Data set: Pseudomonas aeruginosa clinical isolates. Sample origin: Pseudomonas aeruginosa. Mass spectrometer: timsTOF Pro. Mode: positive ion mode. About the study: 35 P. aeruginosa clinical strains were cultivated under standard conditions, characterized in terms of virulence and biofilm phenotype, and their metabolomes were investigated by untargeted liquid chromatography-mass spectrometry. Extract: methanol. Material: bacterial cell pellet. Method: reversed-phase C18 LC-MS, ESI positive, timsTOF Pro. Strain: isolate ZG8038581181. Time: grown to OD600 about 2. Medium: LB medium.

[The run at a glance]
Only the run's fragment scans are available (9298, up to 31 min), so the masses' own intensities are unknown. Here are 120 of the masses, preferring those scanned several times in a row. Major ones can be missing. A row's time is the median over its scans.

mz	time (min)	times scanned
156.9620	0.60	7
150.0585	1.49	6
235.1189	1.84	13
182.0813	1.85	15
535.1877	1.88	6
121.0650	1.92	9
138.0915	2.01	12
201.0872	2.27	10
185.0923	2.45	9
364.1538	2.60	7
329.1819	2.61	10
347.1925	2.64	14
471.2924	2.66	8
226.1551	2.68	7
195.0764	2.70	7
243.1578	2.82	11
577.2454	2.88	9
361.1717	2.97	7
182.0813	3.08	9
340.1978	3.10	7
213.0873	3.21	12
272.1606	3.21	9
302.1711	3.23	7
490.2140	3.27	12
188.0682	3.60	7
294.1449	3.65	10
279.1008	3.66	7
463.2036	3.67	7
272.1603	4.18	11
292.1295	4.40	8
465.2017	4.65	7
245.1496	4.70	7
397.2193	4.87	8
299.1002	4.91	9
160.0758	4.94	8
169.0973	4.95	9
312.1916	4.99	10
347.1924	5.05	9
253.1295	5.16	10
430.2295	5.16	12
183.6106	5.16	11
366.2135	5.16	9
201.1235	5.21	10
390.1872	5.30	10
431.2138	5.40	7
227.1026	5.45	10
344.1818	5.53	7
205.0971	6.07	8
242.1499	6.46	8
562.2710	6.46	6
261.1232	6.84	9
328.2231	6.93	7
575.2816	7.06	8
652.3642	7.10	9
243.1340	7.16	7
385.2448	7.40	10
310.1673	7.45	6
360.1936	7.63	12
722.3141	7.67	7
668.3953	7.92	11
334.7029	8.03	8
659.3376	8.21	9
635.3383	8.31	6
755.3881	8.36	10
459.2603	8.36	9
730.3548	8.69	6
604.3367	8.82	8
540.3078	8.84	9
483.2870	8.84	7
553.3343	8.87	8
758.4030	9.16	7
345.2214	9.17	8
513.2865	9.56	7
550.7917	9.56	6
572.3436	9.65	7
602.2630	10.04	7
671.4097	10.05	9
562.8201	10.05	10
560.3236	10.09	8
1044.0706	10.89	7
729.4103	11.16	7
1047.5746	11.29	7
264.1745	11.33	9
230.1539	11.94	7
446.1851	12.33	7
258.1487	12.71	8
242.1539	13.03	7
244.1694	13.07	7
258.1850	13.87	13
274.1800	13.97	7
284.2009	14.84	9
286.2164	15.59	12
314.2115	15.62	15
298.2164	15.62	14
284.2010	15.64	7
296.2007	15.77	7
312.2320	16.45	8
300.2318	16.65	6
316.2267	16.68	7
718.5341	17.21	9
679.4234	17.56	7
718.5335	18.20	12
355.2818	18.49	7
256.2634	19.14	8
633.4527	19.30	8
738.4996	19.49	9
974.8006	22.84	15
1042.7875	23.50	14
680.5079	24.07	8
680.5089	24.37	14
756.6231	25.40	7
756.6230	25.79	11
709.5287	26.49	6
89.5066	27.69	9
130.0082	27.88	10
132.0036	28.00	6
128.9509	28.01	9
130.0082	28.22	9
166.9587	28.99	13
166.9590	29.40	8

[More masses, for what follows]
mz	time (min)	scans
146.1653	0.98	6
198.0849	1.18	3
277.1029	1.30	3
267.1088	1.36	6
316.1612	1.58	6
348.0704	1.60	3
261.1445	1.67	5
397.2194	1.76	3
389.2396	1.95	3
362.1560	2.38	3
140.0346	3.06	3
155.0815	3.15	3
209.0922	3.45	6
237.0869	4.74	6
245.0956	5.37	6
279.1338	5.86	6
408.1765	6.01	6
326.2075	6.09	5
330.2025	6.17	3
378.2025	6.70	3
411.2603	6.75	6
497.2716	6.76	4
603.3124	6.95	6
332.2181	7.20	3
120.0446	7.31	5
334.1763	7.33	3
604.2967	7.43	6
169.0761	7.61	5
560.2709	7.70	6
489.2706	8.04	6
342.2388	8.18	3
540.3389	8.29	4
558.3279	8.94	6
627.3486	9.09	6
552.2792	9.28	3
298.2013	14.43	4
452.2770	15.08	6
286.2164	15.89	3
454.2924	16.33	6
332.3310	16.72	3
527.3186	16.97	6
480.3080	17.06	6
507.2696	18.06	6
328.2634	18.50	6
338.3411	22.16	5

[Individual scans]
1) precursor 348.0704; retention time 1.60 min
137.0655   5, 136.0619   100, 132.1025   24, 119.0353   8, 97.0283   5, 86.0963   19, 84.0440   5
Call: Likely adenosine 5'-monophosphate, Nc1ncnc2c1ncn2C1OC(COP(=O)(O)O)C(O)C1O or a close isomer (C10H14N5O7P, [M+H]+). Class: Purine nucleotides.
Assigned peaks: 84.0440 C4H6NO+ | 86.0963 C5H12N+ | 97.0283 C5H5O2+ | 119.0353 C5H3N4+ | 136.0619 C5H6N5+
Possible structures for C10H14N5O7P [M+H]+ (probability): adenosine 5'-monophosphate, Nc1ncnc2c1ncn2C1OC(COP(=O)(O)O)C(O)C1O 27% | 2'-Adenylic acid, Nc1ncnc2c1ncn2C1OC(CO)C(O)C1OP(=O)(O)O 10% | 3'-AMP, Nc1ncnc2c1ncn2C1OC(CO)C(OP(=O)(O)O)C1O 4% | Alpha-adenosine monophosphate, Nc1ncnc2ncn(C3OC(COP(=O)(O)O)C(O)C3O)c12 3% | not listed 56%

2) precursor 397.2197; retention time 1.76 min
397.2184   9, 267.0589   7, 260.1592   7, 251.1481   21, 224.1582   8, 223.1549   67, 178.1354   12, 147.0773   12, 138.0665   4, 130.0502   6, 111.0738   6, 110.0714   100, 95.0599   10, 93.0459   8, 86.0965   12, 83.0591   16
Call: [M+H]+ of C17H28N6O5; a weak lead is CCC(C)C(NC(=O)C(N)Cc1cnc[nH]1)C(=O)NC(CCC(N)=O)C(=O)O or something close to it. Class: Polypeptides.
Assigned peaks: 86.0965 C5H12N+ | 95.0599 C5H7N2+ | 110.0714 C5H8N3+ | 130.0502 C5H8NO3+ | 138.0665 C6H8N3O+ | 147.0773 C5H11N2O3+ | 178.1354 C12H18O+• | 397.2184 C17H29N6O5+ (precursor)
Possible structures for C17H28N6O5 [M+H]+ (probability): CCC(C)C(NC(=O)C(N)Cc1cnc[nH]1)C(=O)NC(CCC(N)=O)C(=O)O 18% | CC(C)CC(NC(=O)C(N)Cc1cnc[nH]1)C(=O)NC(CCC(N)=O)C(=O)O 10% | not listed 72%

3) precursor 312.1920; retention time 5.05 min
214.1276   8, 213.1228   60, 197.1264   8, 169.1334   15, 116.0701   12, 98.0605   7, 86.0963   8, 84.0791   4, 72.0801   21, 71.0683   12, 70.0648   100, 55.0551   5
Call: C15H25N3O4, [M+H]+: Val-pro-pro or an isomer (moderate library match). CC(C)C(N)C(=O)N1CCCC1C(=O)N1CCCC1C(=O)O. (Polypeptides).
Assigned peaks: 70.0648 C4H8N+ | 72.0801 C4H10N+ | 116.0701 C5H10NO2+ | 169.1334 C9H17N2O+ | 213.1228 C10H17N2O3+ (loss of C5H9NO)

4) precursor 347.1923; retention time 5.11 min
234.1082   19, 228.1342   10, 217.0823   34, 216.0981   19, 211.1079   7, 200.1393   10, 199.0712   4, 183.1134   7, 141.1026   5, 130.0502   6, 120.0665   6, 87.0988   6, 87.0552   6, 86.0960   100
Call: [M+H]+ of C14H26N4O6; a weak lead is Ile-Asn-Thr, CCC(C)C(N)C(=O)NC(CC(N)=O)C(=O)NC(C(=O)O)C(C)O or something close to it. Class: Polypeptides.
Assigned peaks: 86.0960 C5H12N+ | 87.0552 C3H7N2O+ | 120.0665 C4H10NO3+ | 130.0502 C5H8NO3+ | 141.1026 C7H13N2O+ | 183.1134 C9H15N2O2+ | 199.0712 C8H11N2O4+ | 200.1393 C9H18N3O2+ | 211.1079 C10H15N2O3+ | 216.0981 C8H14N3O4+ | 217.0823 C8H13N2O5+ | 228.1342 C10H18N3O3+ | 234.1082 C8H16N3O5+
Possible structures for C14H26N4O6 [M+H]+ (probability): Ile-Asn-Thr, CCC(C)C(N)C(=O)NC(CC(N)=O)C(=O)NC(C(=O)O)C(C)O 42% | Leu-Asn-Thr, CC(C)CC(N)C(=O)NC(CC(N)=O)C(=O)NC(C(=O)O)C(C)O 7% | not listed 51%

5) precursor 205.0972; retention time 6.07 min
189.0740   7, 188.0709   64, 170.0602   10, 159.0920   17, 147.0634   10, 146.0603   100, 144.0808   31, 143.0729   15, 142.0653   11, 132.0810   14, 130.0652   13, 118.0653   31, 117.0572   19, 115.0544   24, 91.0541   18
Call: Level 2: Tryptophan | C11H12N2O2 | [M+H]+ | NC(Cc1c[nH]c2ccccc12)C(=O)O. (Indoles and derivatives).
Assigned peaks: 91.0541 C7H7+ | 115.0544 C9H7+ (loss of C2H6N2O2) | 117.0572 C8H7N+• | 118.0653 C8H8N+ from *c1c[nH]c2ccccc12 | 130.0652 C9H8N+ indolylmethyl (quinolinium) | 132.0810 C9H10N+ from *Cc1c[nH]c2ccccc12 | 142.0653 C10H8N+ (loss of CH5NO2) | 143.0729 C10H9N+• | 144.0808 C10H10N+ (loss of CH3NO2) | 146.0603 C9H8NO+ (loss of C2H5NO) | 159.0920 C10H11N2+ tryptophan immonium | 170.0602 C11H8NO+ (loss of H2O + NH3) | 188.0709 C11H10NO2+ (loss of NH3)

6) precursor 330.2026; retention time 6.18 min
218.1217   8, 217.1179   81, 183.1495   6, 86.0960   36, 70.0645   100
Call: [M+H]+ of C15H27N3O5; a weak lead is Ile-Pro-Thr, CCC(C)C(N)C(=O)N1CCCC1C(=O)NC(C(=O)O)C(C)O or something close to it. Class: Carboxylic acids and derivatives.
Assigned peaks: 70.0645 C4H8N+ | 86.0960 C5H12N+ | 183.1495 C10H19N2O+ | 217.1179 C9H17N2O4+

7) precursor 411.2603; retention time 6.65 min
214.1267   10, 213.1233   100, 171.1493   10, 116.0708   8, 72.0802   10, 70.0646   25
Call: Likely CC(C)C(N)C(=O)NC(C(=O)N1CCCC1C(=O)N1CCCC1C(=O)O)C(C)C or a close isomer (C20H34N4O5, [M+H]+). Class: Polypeptides.
Assigned peaks: 70.0646 C4H8N+ | 72.0802 C4H10N+ | 116.0708 C5H10NO2+ | 171.1493 C9H19N2O+ | 213.1233 C10H17N2O3+

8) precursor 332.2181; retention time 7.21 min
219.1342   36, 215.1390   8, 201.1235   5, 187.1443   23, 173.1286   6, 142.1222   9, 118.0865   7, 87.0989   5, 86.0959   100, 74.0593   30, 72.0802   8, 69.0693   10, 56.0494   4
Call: [M+H]+ of C15H29N3O5; a weak lead is Ile-Thr-Val, CCC(C)C(N)C(=O)NC(C(=O)NC(C(=O)O)C(C)C)C(C)O or something close to it. Class: Polypeptides.
Assigned peaks: 56.0494 C3H6N+ | 69.0693 C5H9+ | 72.0802 C4H10N+ | 74.0593 C3H8NO+ | 86.0959 C5H12N+ | 118.0865 C5H12NO2+ | 142.1222 C8H16NO+ | 173.1286 C8H17N2O2+ | 187.1443 C9H19N2O2+ | 201.1235 C9H17N2O3+ | 215.1390 C10H19N2O3+ | 219.1342 C9H19N2O4+
Possible structures for C15H29N3O5 [M+H]+ (probability): Ile-Thr-Val, CCC(C)C(N)C(=O)NC(C(=O)NC(C(=O)O)C(C)C)C(C)O 41% | Leu-Thr-Val, CC(C)CC(N)C(=O)NC(C(=O)NC(C(=O)O)C(C)C)C(C)O 7% | not listed 52%

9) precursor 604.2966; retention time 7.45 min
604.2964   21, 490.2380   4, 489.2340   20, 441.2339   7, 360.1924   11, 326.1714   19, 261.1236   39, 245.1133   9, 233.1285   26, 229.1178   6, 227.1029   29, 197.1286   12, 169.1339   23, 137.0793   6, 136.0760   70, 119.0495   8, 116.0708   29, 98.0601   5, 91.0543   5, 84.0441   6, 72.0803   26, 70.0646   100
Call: Likely beta-casochemotide-1, CC(C)C(NC(=O)C1CCCN1C(=O)C(N)Cc1ccc(O)cc1)C(=O)NC(CCC(=O)O)C(=O)N1CCCC1C(=O)O or a close isomer (C29H41N5O9, [M+H]+). Class: Polypeptides.
Assigned peaks: 70.0646 C4H8N+ | 72.0803 C4H10N+ | 84.0441 C4H6NO+ | 91.0543 C7H7+ | 98.0601 C5H8NO+ | 116.0708 C5H10NO2+ | 119.0495 C8H7O+ | 136.0760 C8H10NO+ | 169.1339 C9H17N2O+ | 197.1286 C10H17N2O2+ | 227.1029 C10H15N2O4+ | 229.1178 C10H17N2O4+ | 233.1285 C13H17N2O2+ | 245.1133 C10H17N2O5+ | 261.1236 C14H17N2O3+ | 326.1714 C15H24N3O5+ | 360.1924 C19H26N3O4+ | 441.2339 C20H33N4O7+ | 489.2340 C24H33N4O7+ | 604.2964 C29H42N5O9+ (precursor)

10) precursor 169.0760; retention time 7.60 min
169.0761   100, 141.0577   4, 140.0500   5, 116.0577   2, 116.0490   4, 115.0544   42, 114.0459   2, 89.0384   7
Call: [M+H]+ of Norharman (C11H8N2); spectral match. c1ccc2c(c1)[nH]c1cnccc12. Class: Indoles and derivatives.
Assigned peaks: 89.0384 C7H5+ (loss of C4H4N2) | 115.0544 C9H7+ (loss of C2H2N2) | 116.0490 C8H6N+ (loss of C3H3N) | 140.0500 C10H6N+ (loss of CH3N) | 141.0577 C10H7N+• | 169.0761 C11H9N2+ (precursor)

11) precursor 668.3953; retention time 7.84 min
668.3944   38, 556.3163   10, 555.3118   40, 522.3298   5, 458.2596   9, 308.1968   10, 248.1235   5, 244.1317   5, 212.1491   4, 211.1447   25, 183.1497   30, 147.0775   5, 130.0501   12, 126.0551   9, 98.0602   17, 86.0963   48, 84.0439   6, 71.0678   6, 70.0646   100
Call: [M+H]+ of C31H53N7O9; a weak lead is CCC(C)C(N)C(=O)N1CCCC1C(=O)N1CCCC1C(=O)NC(CC(C)C)C(=O)NC(C(=O)NC(CCC(N)=O)C(=O)O)C(C)O or something close to it. Class: Polypeptides.
Assigned peaks: 70.0646 C4H8N+ | 84.0439 C4H6NO+ | 86.0963 C5H12N+ | 98.0602 C5H8NO+ | 126.0551 C6H8NO2+ | 130.0501 C5H8NO3+ | 147.0775 C5H11N2O3+ | 183.1497 C10H19N2O+ | 211.1447 C11H19N2O2+ | 248.1235 C9H18N3O5+ | 308.1968 C16H26N3O3+ | 458.2596 C20H36N5O7+ | 522.3298 C26H44N5O6+ | 555.3118 C25H43N6O8+ | 668.3944 C31H54N7O9+ (precursor)
Possible structures for C31H53N7O9 [M+H]+ (probability): CCC(C)C(N)C(=O)N1CCCC1C(=O)N1CCCC1C(=O)NC(CC(C)C)C(=O)NC(C(=O)NC(CCC(N)=O)C(=O)O)C(C)O 20% | not listed 80%

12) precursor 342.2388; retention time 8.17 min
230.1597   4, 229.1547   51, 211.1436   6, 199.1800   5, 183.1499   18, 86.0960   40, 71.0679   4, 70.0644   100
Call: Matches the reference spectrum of diprotin A. Formula C17H31N3O4, ion [M+H]+, structure CCC(C)C(N)C(=O)N1CCCC1C(=O)NC(C(=O)O)C(C)CC. Stereochemistry is not determined. Belongs to Carboxylic acids and derivatives.
Assigned peaks: 70.0644 C4H8N+ | 86.0960 C5H12N+ | 183.1499 C10H19N2O+ | 211.1436 C11H19N2O2+ | 229.1547 C11H21N2O3+

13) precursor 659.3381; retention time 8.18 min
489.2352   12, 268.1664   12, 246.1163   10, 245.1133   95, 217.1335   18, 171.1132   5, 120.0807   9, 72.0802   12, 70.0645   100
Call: Likely CC(NC(=O)C(N)C(C)C)C(=O)N1CCCC1C(=O)NC(Cc1ccccc1)C(=O)N1CCCC1C(=O)NC(CCC(=O)O)C(=O)O or a close isomer (C32H46N6O9, [M+H]+). Class: Carboxylic acids and derivatives.
Assigned peaks: 70.0645 C4H8N+ | 72.0802 C4H10N+ | 120.0807 C8H10N+ | 171.1132 C8H15N2O2+ | 217.1335 C13H17N2O+ | 245.1133 C10H17N2O5+ | 268.1664 C13H22N3O3+ | 489.2352 C24H33N4O7+

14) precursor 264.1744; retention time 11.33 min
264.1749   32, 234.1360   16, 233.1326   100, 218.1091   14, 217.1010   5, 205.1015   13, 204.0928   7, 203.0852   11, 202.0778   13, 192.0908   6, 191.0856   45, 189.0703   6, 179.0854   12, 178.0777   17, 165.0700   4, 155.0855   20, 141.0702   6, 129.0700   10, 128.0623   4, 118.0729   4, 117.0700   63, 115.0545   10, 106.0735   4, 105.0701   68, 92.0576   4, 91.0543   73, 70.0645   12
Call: Level 2: Nortriptyline | C19H21N | [M+H]+ | c12ccccc1C(=CCCNC)c1ccccc1CC2. Class: Benzenoids > Dibenzocycloheptenes.
Assigned peaks: 70.0645 C4H8N+ | 91.0543 C7H7+ benzyl/tropylium | 105.0701 C8H9+ | 115.0545 C9H7+ | 117.0700 C9H9+ | 129.0700 C10H9+ | 141.0702 C11H9+ | 155.0855 C12H11+ | 165.0700 C13H9+ (loss of C6H13N) | 178.0777 C14H10+• | 179.0854 C14H11+ (loss of C5H11N) | 191.0856 C15H11+ (loss of C4H11N) | 205.1015 C16H13+ from *C=C1c2ccccc2CCc2ccccc21 | 218.1091 C17H14+• | 233.1326 C18H17+ (loss of CH5N) | 264.1749 C19H22N+ (precursor)

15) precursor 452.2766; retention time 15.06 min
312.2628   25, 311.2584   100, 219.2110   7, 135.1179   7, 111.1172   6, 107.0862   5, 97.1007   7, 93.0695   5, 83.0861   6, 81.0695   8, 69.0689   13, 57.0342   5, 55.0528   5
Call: Level 3: LPE 16:1 | C21H42NO7P | [M+H]+.
Assigned peaks: 57.0342 C3H5O+ | 69.0689 C5H9+ | 81.0695 C6H9+ | 83.0861 C6H11+ | 93.0695 C7H9+ | 97.1007 C7H13+ | 107.0862 C8H11+ | 111.1172 C8H15+ | 135.1179 C10H15+ | 219.2110 C16H27+ | 311.2584 C19H35O3+

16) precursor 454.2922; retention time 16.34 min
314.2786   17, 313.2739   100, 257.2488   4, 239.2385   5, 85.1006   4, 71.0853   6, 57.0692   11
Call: Lipid: LPE 16:0 (C21H44NO7P, [M+H]+). The spectrum gives chain length, not branching or attachment site.
Assigned peaks: 57.0692 C4H9+ | 71.0853 C5H11+ | 85.1006 C6H13+ | 257.2488 C16H33O2+ | 313.2739 C19H37O3+

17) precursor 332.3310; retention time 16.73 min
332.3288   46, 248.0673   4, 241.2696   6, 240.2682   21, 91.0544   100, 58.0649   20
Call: Benzyl-dimethyl-tetradecylammonium, CCCCCCCCCCCCCC[N+](C)(C)Cc1ccccc1 or a close isomer (C23H42N, [M]+). Class: Benzene and substituted derivatives.
Assigned peaks: 58.0649 C3H8N+ | 91.0544 C7H7+ | 240.2682 C16H34N+ (loss of C7H8) | 332.3288 C23H42N+ (precursor)

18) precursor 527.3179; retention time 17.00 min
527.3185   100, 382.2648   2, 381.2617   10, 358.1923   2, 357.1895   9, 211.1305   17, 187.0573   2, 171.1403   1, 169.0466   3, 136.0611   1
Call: Likely Rha-C10-C10, CCCCCCCC(CC(=O)O)OC(=O)CC(CCCCCCC)OC1OC(C)C(O)C(O)C1O or a close isomer (C26H48O9, [M+Na]+). Class: Fatty Acyls.
Assigned peaks: 169.0466 C6H10NaO4+ | 187.0573 C6H12NaO5+ | 211.1305 C10H20NaO3+ | 381.2617 C20H38NaO5+ | 527.3185 C26H48NaO9+ (precursor)

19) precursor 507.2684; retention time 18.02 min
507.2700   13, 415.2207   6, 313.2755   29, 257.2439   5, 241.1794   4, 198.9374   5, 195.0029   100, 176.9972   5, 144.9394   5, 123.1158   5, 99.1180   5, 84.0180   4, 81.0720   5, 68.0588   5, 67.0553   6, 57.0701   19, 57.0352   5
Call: Likely the lipid LPG 16:0 (C22H45O9P, [M+Na]+).
Assigned peaks: 57.0701 C4H9+ | 67.0553 C5H7+ | 195.0029 C3H9NaO6P+ | 241.1794 C14H25O3+ | 415.2207 C19H37NaO6P+ (loss of C3H8O3) | 507.2700 C22H45NaO9P+ (precursor)

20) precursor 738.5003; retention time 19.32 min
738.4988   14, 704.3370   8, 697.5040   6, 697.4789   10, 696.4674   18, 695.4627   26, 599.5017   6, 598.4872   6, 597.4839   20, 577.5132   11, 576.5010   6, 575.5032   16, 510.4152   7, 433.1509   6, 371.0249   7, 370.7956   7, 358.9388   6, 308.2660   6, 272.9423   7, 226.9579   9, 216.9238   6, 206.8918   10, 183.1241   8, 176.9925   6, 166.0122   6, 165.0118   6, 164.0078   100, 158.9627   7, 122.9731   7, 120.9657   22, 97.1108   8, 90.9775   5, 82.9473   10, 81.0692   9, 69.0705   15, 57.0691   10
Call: Tentatively the lipid PE 34:2 (C39H74NO8P, [M+Na]+). This ion alone may not settle the call.
Assigned peaks: 57.0691 C4H9+ | 69.0705 C5H9+ | 81.0692 C6H9+ | 164.0078 C2H8NNaO4P+ | 176.9925 C3H7NaO5P+ | 597.4839 C37H66NaO4+ | 599.5017 C37H68NaO4+ | 695.4627 C37H69NaO8P+ (loss of C2H5N) | 738.4988 C39H74NNaO8P+ (precursor)

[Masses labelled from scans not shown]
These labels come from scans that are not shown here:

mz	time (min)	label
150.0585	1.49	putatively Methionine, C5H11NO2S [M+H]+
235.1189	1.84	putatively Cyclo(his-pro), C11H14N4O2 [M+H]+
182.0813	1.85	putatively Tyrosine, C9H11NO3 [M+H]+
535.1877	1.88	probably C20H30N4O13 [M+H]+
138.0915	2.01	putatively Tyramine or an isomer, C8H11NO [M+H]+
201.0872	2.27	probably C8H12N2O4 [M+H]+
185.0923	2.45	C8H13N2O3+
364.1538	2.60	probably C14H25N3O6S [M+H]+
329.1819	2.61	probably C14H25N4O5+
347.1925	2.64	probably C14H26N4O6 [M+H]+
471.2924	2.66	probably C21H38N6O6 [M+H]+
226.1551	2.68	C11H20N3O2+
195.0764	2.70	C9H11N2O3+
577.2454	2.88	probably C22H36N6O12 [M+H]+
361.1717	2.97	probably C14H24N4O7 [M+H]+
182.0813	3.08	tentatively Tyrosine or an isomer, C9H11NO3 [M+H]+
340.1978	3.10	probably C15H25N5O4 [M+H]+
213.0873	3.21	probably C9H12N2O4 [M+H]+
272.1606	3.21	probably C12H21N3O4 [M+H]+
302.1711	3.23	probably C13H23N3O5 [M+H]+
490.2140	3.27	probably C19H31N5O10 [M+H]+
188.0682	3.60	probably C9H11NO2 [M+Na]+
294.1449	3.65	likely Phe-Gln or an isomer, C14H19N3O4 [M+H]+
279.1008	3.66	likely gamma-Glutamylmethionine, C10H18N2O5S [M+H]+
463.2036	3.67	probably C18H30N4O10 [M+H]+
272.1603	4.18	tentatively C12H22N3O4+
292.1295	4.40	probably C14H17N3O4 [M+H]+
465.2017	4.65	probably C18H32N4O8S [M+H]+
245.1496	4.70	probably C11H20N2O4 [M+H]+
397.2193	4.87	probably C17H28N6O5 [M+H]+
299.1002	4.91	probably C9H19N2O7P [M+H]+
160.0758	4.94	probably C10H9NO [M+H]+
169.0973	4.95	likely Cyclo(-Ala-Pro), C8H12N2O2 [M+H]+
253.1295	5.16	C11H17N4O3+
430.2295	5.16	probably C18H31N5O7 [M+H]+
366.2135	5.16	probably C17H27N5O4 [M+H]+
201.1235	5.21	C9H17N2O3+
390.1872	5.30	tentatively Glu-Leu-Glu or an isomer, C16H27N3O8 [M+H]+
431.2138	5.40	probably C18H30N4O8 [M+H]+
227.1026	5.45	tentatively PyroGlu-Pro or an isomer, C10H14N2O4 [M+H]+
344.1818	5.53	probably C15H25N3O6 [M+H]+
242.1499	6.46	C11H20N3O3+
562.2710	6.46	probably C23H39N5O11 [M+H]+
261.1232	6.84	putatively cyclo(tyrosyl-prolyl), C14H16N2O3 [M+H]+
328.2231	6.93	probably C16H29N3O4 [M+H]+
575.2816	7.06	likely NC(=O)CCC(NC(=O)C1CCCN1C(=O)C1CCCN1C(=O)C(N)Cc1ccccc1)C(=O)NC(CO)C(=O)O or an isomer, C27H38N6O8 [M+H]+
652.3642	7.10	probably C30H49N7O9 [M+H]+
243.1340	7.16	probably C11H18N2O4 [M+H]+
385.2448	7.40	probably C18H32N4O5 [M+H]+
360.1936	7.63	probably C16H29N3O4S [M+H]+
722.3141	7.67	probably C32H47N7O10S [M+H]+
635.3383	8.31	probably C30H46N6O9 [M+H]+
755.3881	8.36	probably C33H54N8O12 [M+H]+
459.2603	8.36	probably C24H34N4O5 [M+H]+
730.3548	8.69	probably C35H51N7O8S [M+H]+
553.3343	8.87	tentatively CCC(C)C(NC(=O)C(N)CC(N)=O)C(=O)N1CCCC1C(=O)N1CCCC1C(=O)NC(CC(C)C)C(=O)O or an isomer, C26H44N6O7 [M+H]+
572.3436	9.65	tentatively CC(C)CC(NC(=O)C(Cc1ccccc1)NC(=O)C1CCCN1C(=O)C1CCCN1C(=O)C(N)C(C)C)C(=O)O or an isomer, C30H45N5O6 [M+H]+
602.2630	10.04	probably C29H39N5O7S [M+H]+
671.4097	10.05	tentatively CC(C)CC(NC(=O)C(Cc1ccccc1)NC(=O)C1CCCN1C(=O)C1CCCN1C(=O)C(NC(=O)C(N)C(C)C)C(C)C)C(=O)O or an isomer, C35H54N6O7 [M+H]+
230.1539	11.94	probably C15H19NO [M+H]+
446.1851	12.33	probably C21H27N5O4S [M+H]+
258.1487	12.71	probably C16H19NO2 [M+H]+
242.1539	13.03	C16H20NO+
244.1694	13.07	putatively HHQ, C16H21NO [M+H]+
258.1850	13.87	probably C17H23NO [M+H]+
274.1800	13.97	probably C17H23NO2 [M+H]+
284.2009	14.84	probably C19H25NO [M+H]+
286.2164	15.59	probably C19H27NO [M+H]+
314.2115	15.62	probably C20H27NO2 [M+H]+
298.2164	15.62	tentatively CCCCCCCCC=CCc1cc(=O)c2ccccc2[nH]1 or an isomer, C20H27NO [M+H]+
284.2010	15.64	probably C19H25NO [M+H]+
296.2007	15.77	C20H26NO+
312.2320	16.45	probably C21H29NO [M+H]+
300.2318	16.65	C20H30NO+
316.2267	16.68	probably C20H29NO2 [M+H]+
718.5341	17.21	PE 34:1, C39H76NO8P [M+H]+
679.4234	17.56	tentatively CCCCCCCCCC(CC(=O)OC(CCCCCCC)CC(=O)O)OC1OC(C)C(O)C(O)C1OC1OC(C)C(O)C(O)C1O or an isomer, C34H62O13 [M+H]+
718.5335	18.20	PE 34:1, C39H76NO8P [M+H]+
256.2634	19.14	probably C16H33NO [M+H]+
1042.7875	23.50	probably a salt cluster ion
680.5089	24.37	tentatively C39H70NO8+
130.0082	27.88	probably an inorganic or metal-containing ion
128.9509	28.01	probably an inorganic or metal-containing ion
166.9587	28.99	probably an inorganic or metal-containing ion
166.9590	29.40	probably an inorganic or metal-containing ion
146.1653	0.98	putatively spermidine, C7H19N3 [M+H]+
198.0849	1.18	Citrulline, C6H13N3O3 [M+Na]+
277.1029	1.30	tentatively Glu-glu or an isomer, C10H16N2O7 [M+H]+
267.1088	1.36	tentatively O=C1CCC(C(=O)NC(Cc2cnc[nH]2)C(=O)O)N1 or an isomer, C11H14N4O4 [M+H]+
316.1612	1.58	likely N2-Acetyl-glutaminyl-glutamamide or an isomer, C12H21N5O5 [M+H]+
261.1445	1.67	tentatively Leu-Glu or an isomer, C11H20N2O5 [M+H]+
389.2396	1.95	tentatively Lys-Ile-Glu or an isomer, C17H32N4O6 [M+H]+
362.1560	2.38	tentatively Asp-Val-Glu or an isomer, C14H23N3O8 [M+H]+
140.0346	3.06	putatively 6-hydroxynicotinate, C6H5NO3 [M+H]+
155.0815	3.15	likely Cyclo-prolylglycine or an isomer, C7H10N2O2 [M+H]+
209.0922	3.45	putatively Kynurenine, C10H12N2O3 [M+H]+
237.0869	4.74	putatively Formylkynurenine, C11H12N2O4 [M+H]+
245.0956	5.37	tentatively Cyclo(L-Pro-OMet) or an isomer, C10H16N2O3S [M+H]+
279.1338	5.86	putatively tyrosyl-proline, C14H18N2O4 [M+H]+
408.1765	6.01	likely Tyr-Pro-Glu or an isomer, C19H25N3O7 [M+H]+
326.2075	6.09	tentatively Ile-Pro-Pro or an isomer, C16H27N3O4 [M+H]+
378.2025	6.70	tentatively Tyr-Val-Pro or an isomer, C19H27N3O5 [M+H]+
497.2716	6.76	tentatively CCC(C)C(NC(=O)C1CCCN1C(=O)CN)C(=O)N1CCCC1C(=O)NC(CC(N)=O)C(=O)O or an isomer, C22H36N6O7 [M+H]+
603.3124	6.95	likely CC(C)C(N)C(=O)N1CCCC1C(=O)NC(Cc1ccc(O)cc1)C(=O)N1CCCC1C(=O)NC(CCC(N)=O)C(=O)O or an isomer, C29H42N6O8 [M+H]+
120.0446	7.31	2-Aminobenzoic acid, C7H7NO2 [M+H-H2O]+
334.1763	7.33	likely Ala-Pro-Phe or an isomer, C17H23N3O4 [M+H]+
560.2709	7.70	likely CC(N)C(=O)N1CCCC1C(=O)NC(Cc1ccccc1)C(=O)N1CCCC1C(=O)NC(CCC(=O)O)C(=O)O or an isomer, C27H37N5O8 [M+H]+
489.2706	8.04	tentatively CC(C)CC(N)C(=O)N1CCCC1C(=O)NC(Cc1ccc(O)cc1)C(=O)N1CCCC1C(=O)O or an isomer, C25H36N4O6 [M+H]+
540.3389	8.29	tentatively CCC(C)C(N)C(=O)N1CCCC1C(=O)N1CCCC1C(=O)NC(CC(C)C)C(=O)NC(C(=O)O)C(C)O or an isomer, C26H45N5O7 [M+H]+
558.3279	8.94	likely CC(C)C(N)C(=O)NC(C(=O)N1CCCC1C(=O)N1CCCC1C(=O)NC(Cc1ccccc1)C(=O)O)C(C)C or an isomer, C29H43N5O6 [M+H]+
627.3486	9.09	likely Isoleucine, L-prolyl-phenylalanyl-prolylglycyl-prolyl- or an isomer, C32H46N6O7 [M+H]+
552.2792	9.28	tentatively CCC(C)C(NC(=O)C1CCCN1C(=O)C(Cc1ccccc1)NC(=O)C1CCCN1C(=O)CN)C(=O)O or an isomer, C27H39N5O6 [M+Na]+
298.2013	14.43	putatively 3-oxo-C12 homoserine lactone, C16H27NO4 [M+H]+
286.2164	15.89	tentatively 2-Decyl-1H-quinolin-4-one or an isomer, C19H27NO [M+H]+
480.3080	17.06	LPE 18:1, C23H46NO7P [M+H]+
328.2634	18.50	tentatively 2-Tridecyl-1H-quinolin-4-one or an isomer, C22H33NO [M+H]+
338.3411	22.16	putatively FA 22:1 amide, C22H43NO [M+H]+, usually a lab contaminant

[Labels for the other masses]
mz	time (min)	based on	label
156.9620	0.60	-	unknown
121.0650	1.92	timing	probably [M+H-NH3]+ of the molecule that gives 138.0915 (putatively Tyramine or an isomer)
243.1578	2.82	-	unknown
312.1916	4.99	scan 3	tentatively Val-pro-pro or an isomer, C15H25N3O4 [M+H]+
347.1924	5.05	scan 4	tentatively Ile-Asn-Thr or an isomer, C14H26N4O6 [M+H]+
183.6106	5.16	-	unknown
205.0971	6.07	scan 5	putatively Tryptophan, C11H12N2O2 [M+H]+
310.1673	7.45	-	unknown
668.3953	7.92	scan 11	tentatively CCC(C)C(N)C(=O)N1CCCC1C(=O)N1CCCC1C(=O)NC(CC(C)C)C(=O)NC(C(=O)NC(CCC(N)=O)C(=O)O)C(C)O or an isomer, C31H53N7O9 [M+H]+
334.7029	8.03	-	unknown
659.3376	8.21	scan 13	likely CC(NC(=O)C(N)C(C)C)C(=O)N1CCCC1C(=O)NC(Cc1ccccc1)C(=O)N1CCCC1C(=O)NC(CCC(=O)O)C(=O)O or an isomer, C32H46N6O9 [M+H]+
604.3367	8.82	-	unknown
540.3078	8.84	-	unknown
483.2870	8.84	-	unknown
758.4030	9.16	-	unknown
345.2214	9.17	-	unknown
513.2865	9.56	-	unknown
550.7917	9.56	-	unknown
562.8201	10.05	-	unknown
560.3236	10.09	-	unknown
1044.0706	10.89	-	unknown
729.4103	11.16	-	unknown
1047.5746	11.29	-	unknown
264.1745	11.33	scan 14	putatively Nortriptyline, C19H21N [M+H]+
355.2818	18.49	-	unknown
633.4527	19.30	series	likely a PEG-type polymer or detergent, one of a series 44.026 Da apart in neutral mass
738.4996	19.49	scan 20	tentatively PE 34:2, C39H74NO8P [M+Na]+
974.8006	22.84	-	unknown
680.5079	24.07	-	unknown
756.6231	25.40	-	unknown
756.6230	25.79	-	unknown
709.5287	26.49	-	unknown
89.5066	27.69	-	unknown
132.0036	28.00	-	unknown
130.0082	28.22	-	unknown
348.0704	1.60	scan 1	likely adenosine 5'-monophosphate or an isomer, C10H14N5O7P [M+H]+
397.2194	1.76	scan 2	tentatively CCC(C)C(NC(=O)C(N)Cc1cnc[nH]1)C(=O)NC(CCC(N)=O)C(=O)O or an isomer, C17H28N6O5 [M+H]+
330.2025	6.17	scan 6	tentatively Ile-Pro-Thr or an isomer, C15H27N3O5 [M+H]+
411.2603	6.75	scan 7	likely CC(C)C(N)C(=O)NC(C(=O)N1CCCC1C(=O)N1CCCC1C(=O)O)C(C)C or an isomer, C20H34N4O5 [M+H]+
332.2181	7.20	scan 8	tentatively Ile-Thr-Val or an isomer, C15H29N3O5 [M+H]+
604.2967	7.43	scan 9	likely beta-casochemotide-1 or an isomer, C29H41N5O9 [M+H]+
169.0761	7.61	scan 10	putatively Norharman, C11H8N2 [M+H]+
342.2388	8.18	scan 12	putatively diprotin A or an isomer, C17H31N3O4 [M+H]+
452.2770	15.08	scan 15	LPE 16:1, C21H42NO7P [M+H]+
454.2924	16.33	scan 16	LPE 16:0, C21H44NO7P [M+H]+
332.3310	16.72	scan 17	Benzyl-dimethyl-tetradecylammonium or an isomer, C23H42N [M]+, usually a lab contaminant
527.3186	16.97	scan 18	likely Rha-C10-C10 or an isomer, C26H48O9 [M+Na]+
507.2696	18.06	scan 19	likely LPG 16:0, C22H45O9P [M+Na]+

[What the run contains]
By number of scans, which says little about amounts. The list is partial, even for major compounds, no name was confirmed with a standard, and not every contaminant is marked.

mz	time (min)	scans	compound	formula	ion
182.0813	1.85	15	putatively Tyrosine	C9H11NO3	[M+H]+
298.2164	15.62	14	tentatively CCCCCCCCC=CCc1cc(=O)c2ccccc2[nH]1 or an isomer	C20H27NO	[M+H]+
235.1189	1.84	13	putatively Cyclo(his-pro)	C11H14N4O2	[M+H]+
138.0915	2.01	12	putatively Tyramine or an isomer	C8H11NO	[M+H]+
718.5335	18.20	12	PE 34:1	C39H76NO8P	[M+H]+
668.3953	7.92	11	tentatively CCC(C)C(N)C(=O)N1CCCC1C(=O)N1CCCC1C(=O)NC(CC(C)C)C(=O)NC(C(=O)NC(CCC(N)=O)C(=O)O)C(C)O or an isomer	C31H53N7O9	[M+H]+
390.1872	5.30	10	tentatively Glu-Leu-Glu or an isomer	C16H27N3O8	[M+H]+
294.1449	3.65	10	likely Phe-Gln or an isomer	C14H19N3O4	[M+H]+
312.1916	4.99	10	tentatively Val-pro-pro or an isomer	C15H25N3O4	[M+H]+
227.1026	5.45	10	tentatively PyroGlu-Pro or an isomer	C10H14N2O4	[M+H]+
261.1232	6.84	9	putatively cyclo(tyrosyl-prolyl)	C14H16N2O3	[M+H]+
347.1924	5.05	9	tentatively Ile-Asn-Thr or an isomer	C14H26N4O6	[M+H]+
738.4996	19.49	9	tentatively PE 34:2	C39H74NO8P	[M+Na]+
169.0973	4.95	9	likely Cyclo(-Ala-Pro)	C8H12N2O2	[M+H]+
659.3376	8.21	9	likely CC(NC(=O)C(N)C(C)C)C(=O)N1CCCC1C(=O)NC(Cc1ccccc1)C(=O)N1CCCC1C(=O)NC(CCC(=O)O)C(=O)O or an isomer	C32H46N6O9	[M+H]+
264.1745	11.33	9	putatively Nortriptyline	C19H21N	[M+H]+
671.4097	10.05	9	tentatively CC(C)CC(NC(=O)C(Cc1ccccc1)NC(=O)C1CCCN1C(=O)C1CCCN1C(=O)C(NC(=O)C(N)C(C)C)C(C)C)C(=O)O or an isomer	C35H54N6O7	[M+H]+
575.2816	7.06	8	likely NC(=O)CCC(NC(=O)C1CCCN1C(=O)C1CCCN1C(=O)C(N)Cc1ccccc1)C(=O)NC(CO)C(=O)O or an isomer	C27H38N6O8	[M+H]+
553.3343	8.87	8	tentatively CCC(C)C(NC(=O)C(N)CC(N)=O)C(=O)N1CCCC1C(=O)N1CCCC1C(=O)NC(CC(C)C)C(=O)O or an isomer	C26H44N6O7	[M+H]+
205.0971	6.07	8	putatively Tryptophan	C11H12N2O2	[M+H]+
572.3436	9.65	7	tentatively CC(C)CC(NC(=O)C(Cc1ccccc1)NC(=O)C1CCCN1C(=O)C1CCCN1C(=O)C(N)C(C)C)C(=O)O or an isomer	C30H45N5O6	[M+H]+
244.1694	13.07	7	putatively HHQ	C16H21NO	[M+H]+
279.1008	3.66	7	likely gamma-Glutamylmethionine	C10H18N2O5S	[M+H]+
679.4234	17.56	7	tentatively CCCCCCCCCC(CC(=O)OC(CCCCCCC)CC(=O)O)OC1OC(C)C(O)C(O)C1OC1OC(C)C(O)C(O)C1O or an isomer	C34H62O13	[M+H]+
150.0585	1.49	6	putatively Methionine	C5H11NO2S	[M+H]+
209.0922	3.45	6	putatively Kynurenine	C10H12N2O3	[M+H]+
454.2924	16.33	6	LPE 16:0	C21H44NO7P	[M+H]+
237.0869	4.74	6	putatively Formylkynurenine	C11H12N2O4	[M+H]+
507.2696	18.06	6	likely LPG 16:0	C22H45O9P	[M+Na]+
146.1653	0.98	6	putatively spermidine	C7H19N3	[M+H]+
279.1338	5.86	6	putatively tyrosyl-proline	C14H18N2O4	[M+H]+
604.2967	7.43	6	likely beta-casochemotide-1 or an isomer	C29H41N5O9	[M+H]+
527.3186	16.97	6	likely Rha-C10-C10 or an isomer	C26H48O9	[M+Na]+
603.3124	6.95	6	likely CC(C)C(N)C(=O)N1CCCC1C(=O)NC(Cc1ccc(O)cc1)C(=O)N1CCCC1C(=O)NC(CCC(N)=O)C(=O)O or an isomer	C29H42N6O8	[M+H]+
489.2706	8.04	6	tentatively CC(C)CC(N)C(=O)N1CCCC1C(=O)NC(Cc1ccc(O)cc1)C(=O)N1CCCC1C(=O)O or an isomer	C25H36N4O6	[M+H]+
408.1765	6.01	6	likely Tyr-Pro-Glu or an isomer	C19H25N3O7	[M+H]+
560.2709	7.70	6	likely CC(N)C(=O)N1CCCC1C(=O)NC(Cc1ccccc1)C(=O)N1CCCC1C(=O)NC(CCC(=O)O)C(=O)O or an isomer	C27H37N5O8	[M+H]+
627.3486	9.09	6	likely Isoleucine, L-prolyl-phenylalanyl-prolylglycyl-prolyl- or an isomer	C32H46N6O7	[M+H]+
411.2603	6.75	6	likely CC(C)C(N)C(=O)NC(C(=O)N1CCCC1C(=O)N1CCCC1C(=O)O)C(C)C or an isomer	C20H34N4O5	[M+H]+
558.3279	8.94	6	likely CC(C)C(N)C(=O)NC(C(=O)N1CCCC1C(=O)N1CCCC1C(=O)NC(Cc1ccccc1)C(=O)O)C(C)C or an isomer	C29H43N5O6	[M+H]+
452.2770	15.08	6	LPE 16:1	C21H42NO7P	[M+H]+
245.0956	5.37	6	tentatively Cyclo(L-Pro-OMet) or an isomer	C10H16N2O3S	[M+H]+
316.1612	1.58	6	likely N2-Acetyl-glutaminyl-glutamamide or an isomer	C12H21N5O5	[M+H]+
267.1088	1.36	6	tentatively O=C1CCC(C(=O)NC(Cc2cnc[nH]2)C(=O)O)N1 or an isomer	C11H14N4O4	[M+H]+
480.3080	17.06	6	LPE 18:1	C23H46NO7P	[M+H]+
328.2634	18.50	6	tentatively 2-Tridecyl-1H-quinolin-4-one or an isomer	C22H33NO	[M+H]+
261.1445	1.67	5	tentatively Leu-Glu or an isomer	C11H20N2O5	[M+H]+
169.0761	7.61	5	putatively Norharman	C11H8N2	[M+H]+
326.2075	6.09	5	tentatively Ile-Pro-Pro or an isomer	C16H27N3O4	[M+H]+
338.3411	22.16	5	putatively FA 22:1 amide, usually a lab contaminant	C22H43NO	[M+H]+
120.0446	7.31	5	2-Aminobenzoic acid	C7H7NO2	[M+H-H2O]+
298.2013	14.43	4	putatively 3-oxo-C12 homoserine lactone	C16H27NO4	[M+H]+
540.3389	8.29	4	tentatively CCC(C)C(N)C(=O)N1CCCC1C(=O)N1CCCC1C(=O)NC(CC(C)C)C(=O)NC(C(=O)O)C(C)O or an isomer	C26H45N5O7	[M+H]+
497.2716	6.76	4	tentatively CCC(C)C(NC(=O)C1CCCN1C(=O)CN)C(=O)N1CCCC1C(=O)NC(CC(N)=O)C(=O)O or an isomer	C22H36N6O7	[M+H]+
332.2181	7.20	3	tentatively Ile-Thr-Val or an isomer	C15H29N3O5	[M+H]+
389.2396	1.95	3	tentatively Lys-Ile-Glu or an isomer	C17H32N4O6	[M+H]+
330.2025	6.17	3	tentatively Ile-Pro-Thr or an isomer	C15H27N3O5	[M+H]+
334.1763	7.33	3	likely Ala-Pro-Phe or an isomer	C17H23N3O4	[M+H]+
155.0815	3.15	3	likely Cyclo-prolylglycine or an isomer	C7H10N2O2	[M+H]+
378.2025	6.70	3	tentatively Tyr-Val-Pro or an isomer	C19H27N3O5	[M+H]+
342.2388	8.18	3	putatively diprotin A or an isomer	C17H31N3O4	[M+H]+
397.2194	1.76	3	tentatively CCC(C)C(NC(=O)C(N)Cc1cnc[nH]1)C(=O)NC(CCC(N)=O)C(=O)O or an isomer	C17H28N6O5	[M+H]+
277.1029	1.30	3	tentatively Glu-glu or an isomer	C10H16N2O7	[M+H]+
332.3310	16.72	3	Benzyl-dimethyl-tetradecylammonium or an isomer, usually a lab contaminant	C23H42N	[M]+
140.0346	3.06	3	putatively 6-hydroxynicotinate	C6H5NO3	[M+H]+
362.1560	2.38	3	tentatively Asp-Val-Glu or an isomer	C14H23N3O8	[M+H]+
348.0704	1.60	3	likely adenosine 5'-monophosphate or an isomer	C10H14N5O7P	[M+H]+
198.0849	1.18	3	Citrulline	C6H13N3O3	[M+Na]+
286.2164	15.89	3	tentatively 2-Decyl-1H-quinolin-4-one or an isomer	C19H27NO	[M+H]+
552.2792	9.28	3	tentatively CCC(C)C(NC(=O)C1CCCN1C(=O)C(Cc1ccccc1)NC(=O)C1CCCN1C(=O)CN)C(=O)O or an isomer	C27H39N5O6	[M+Na]+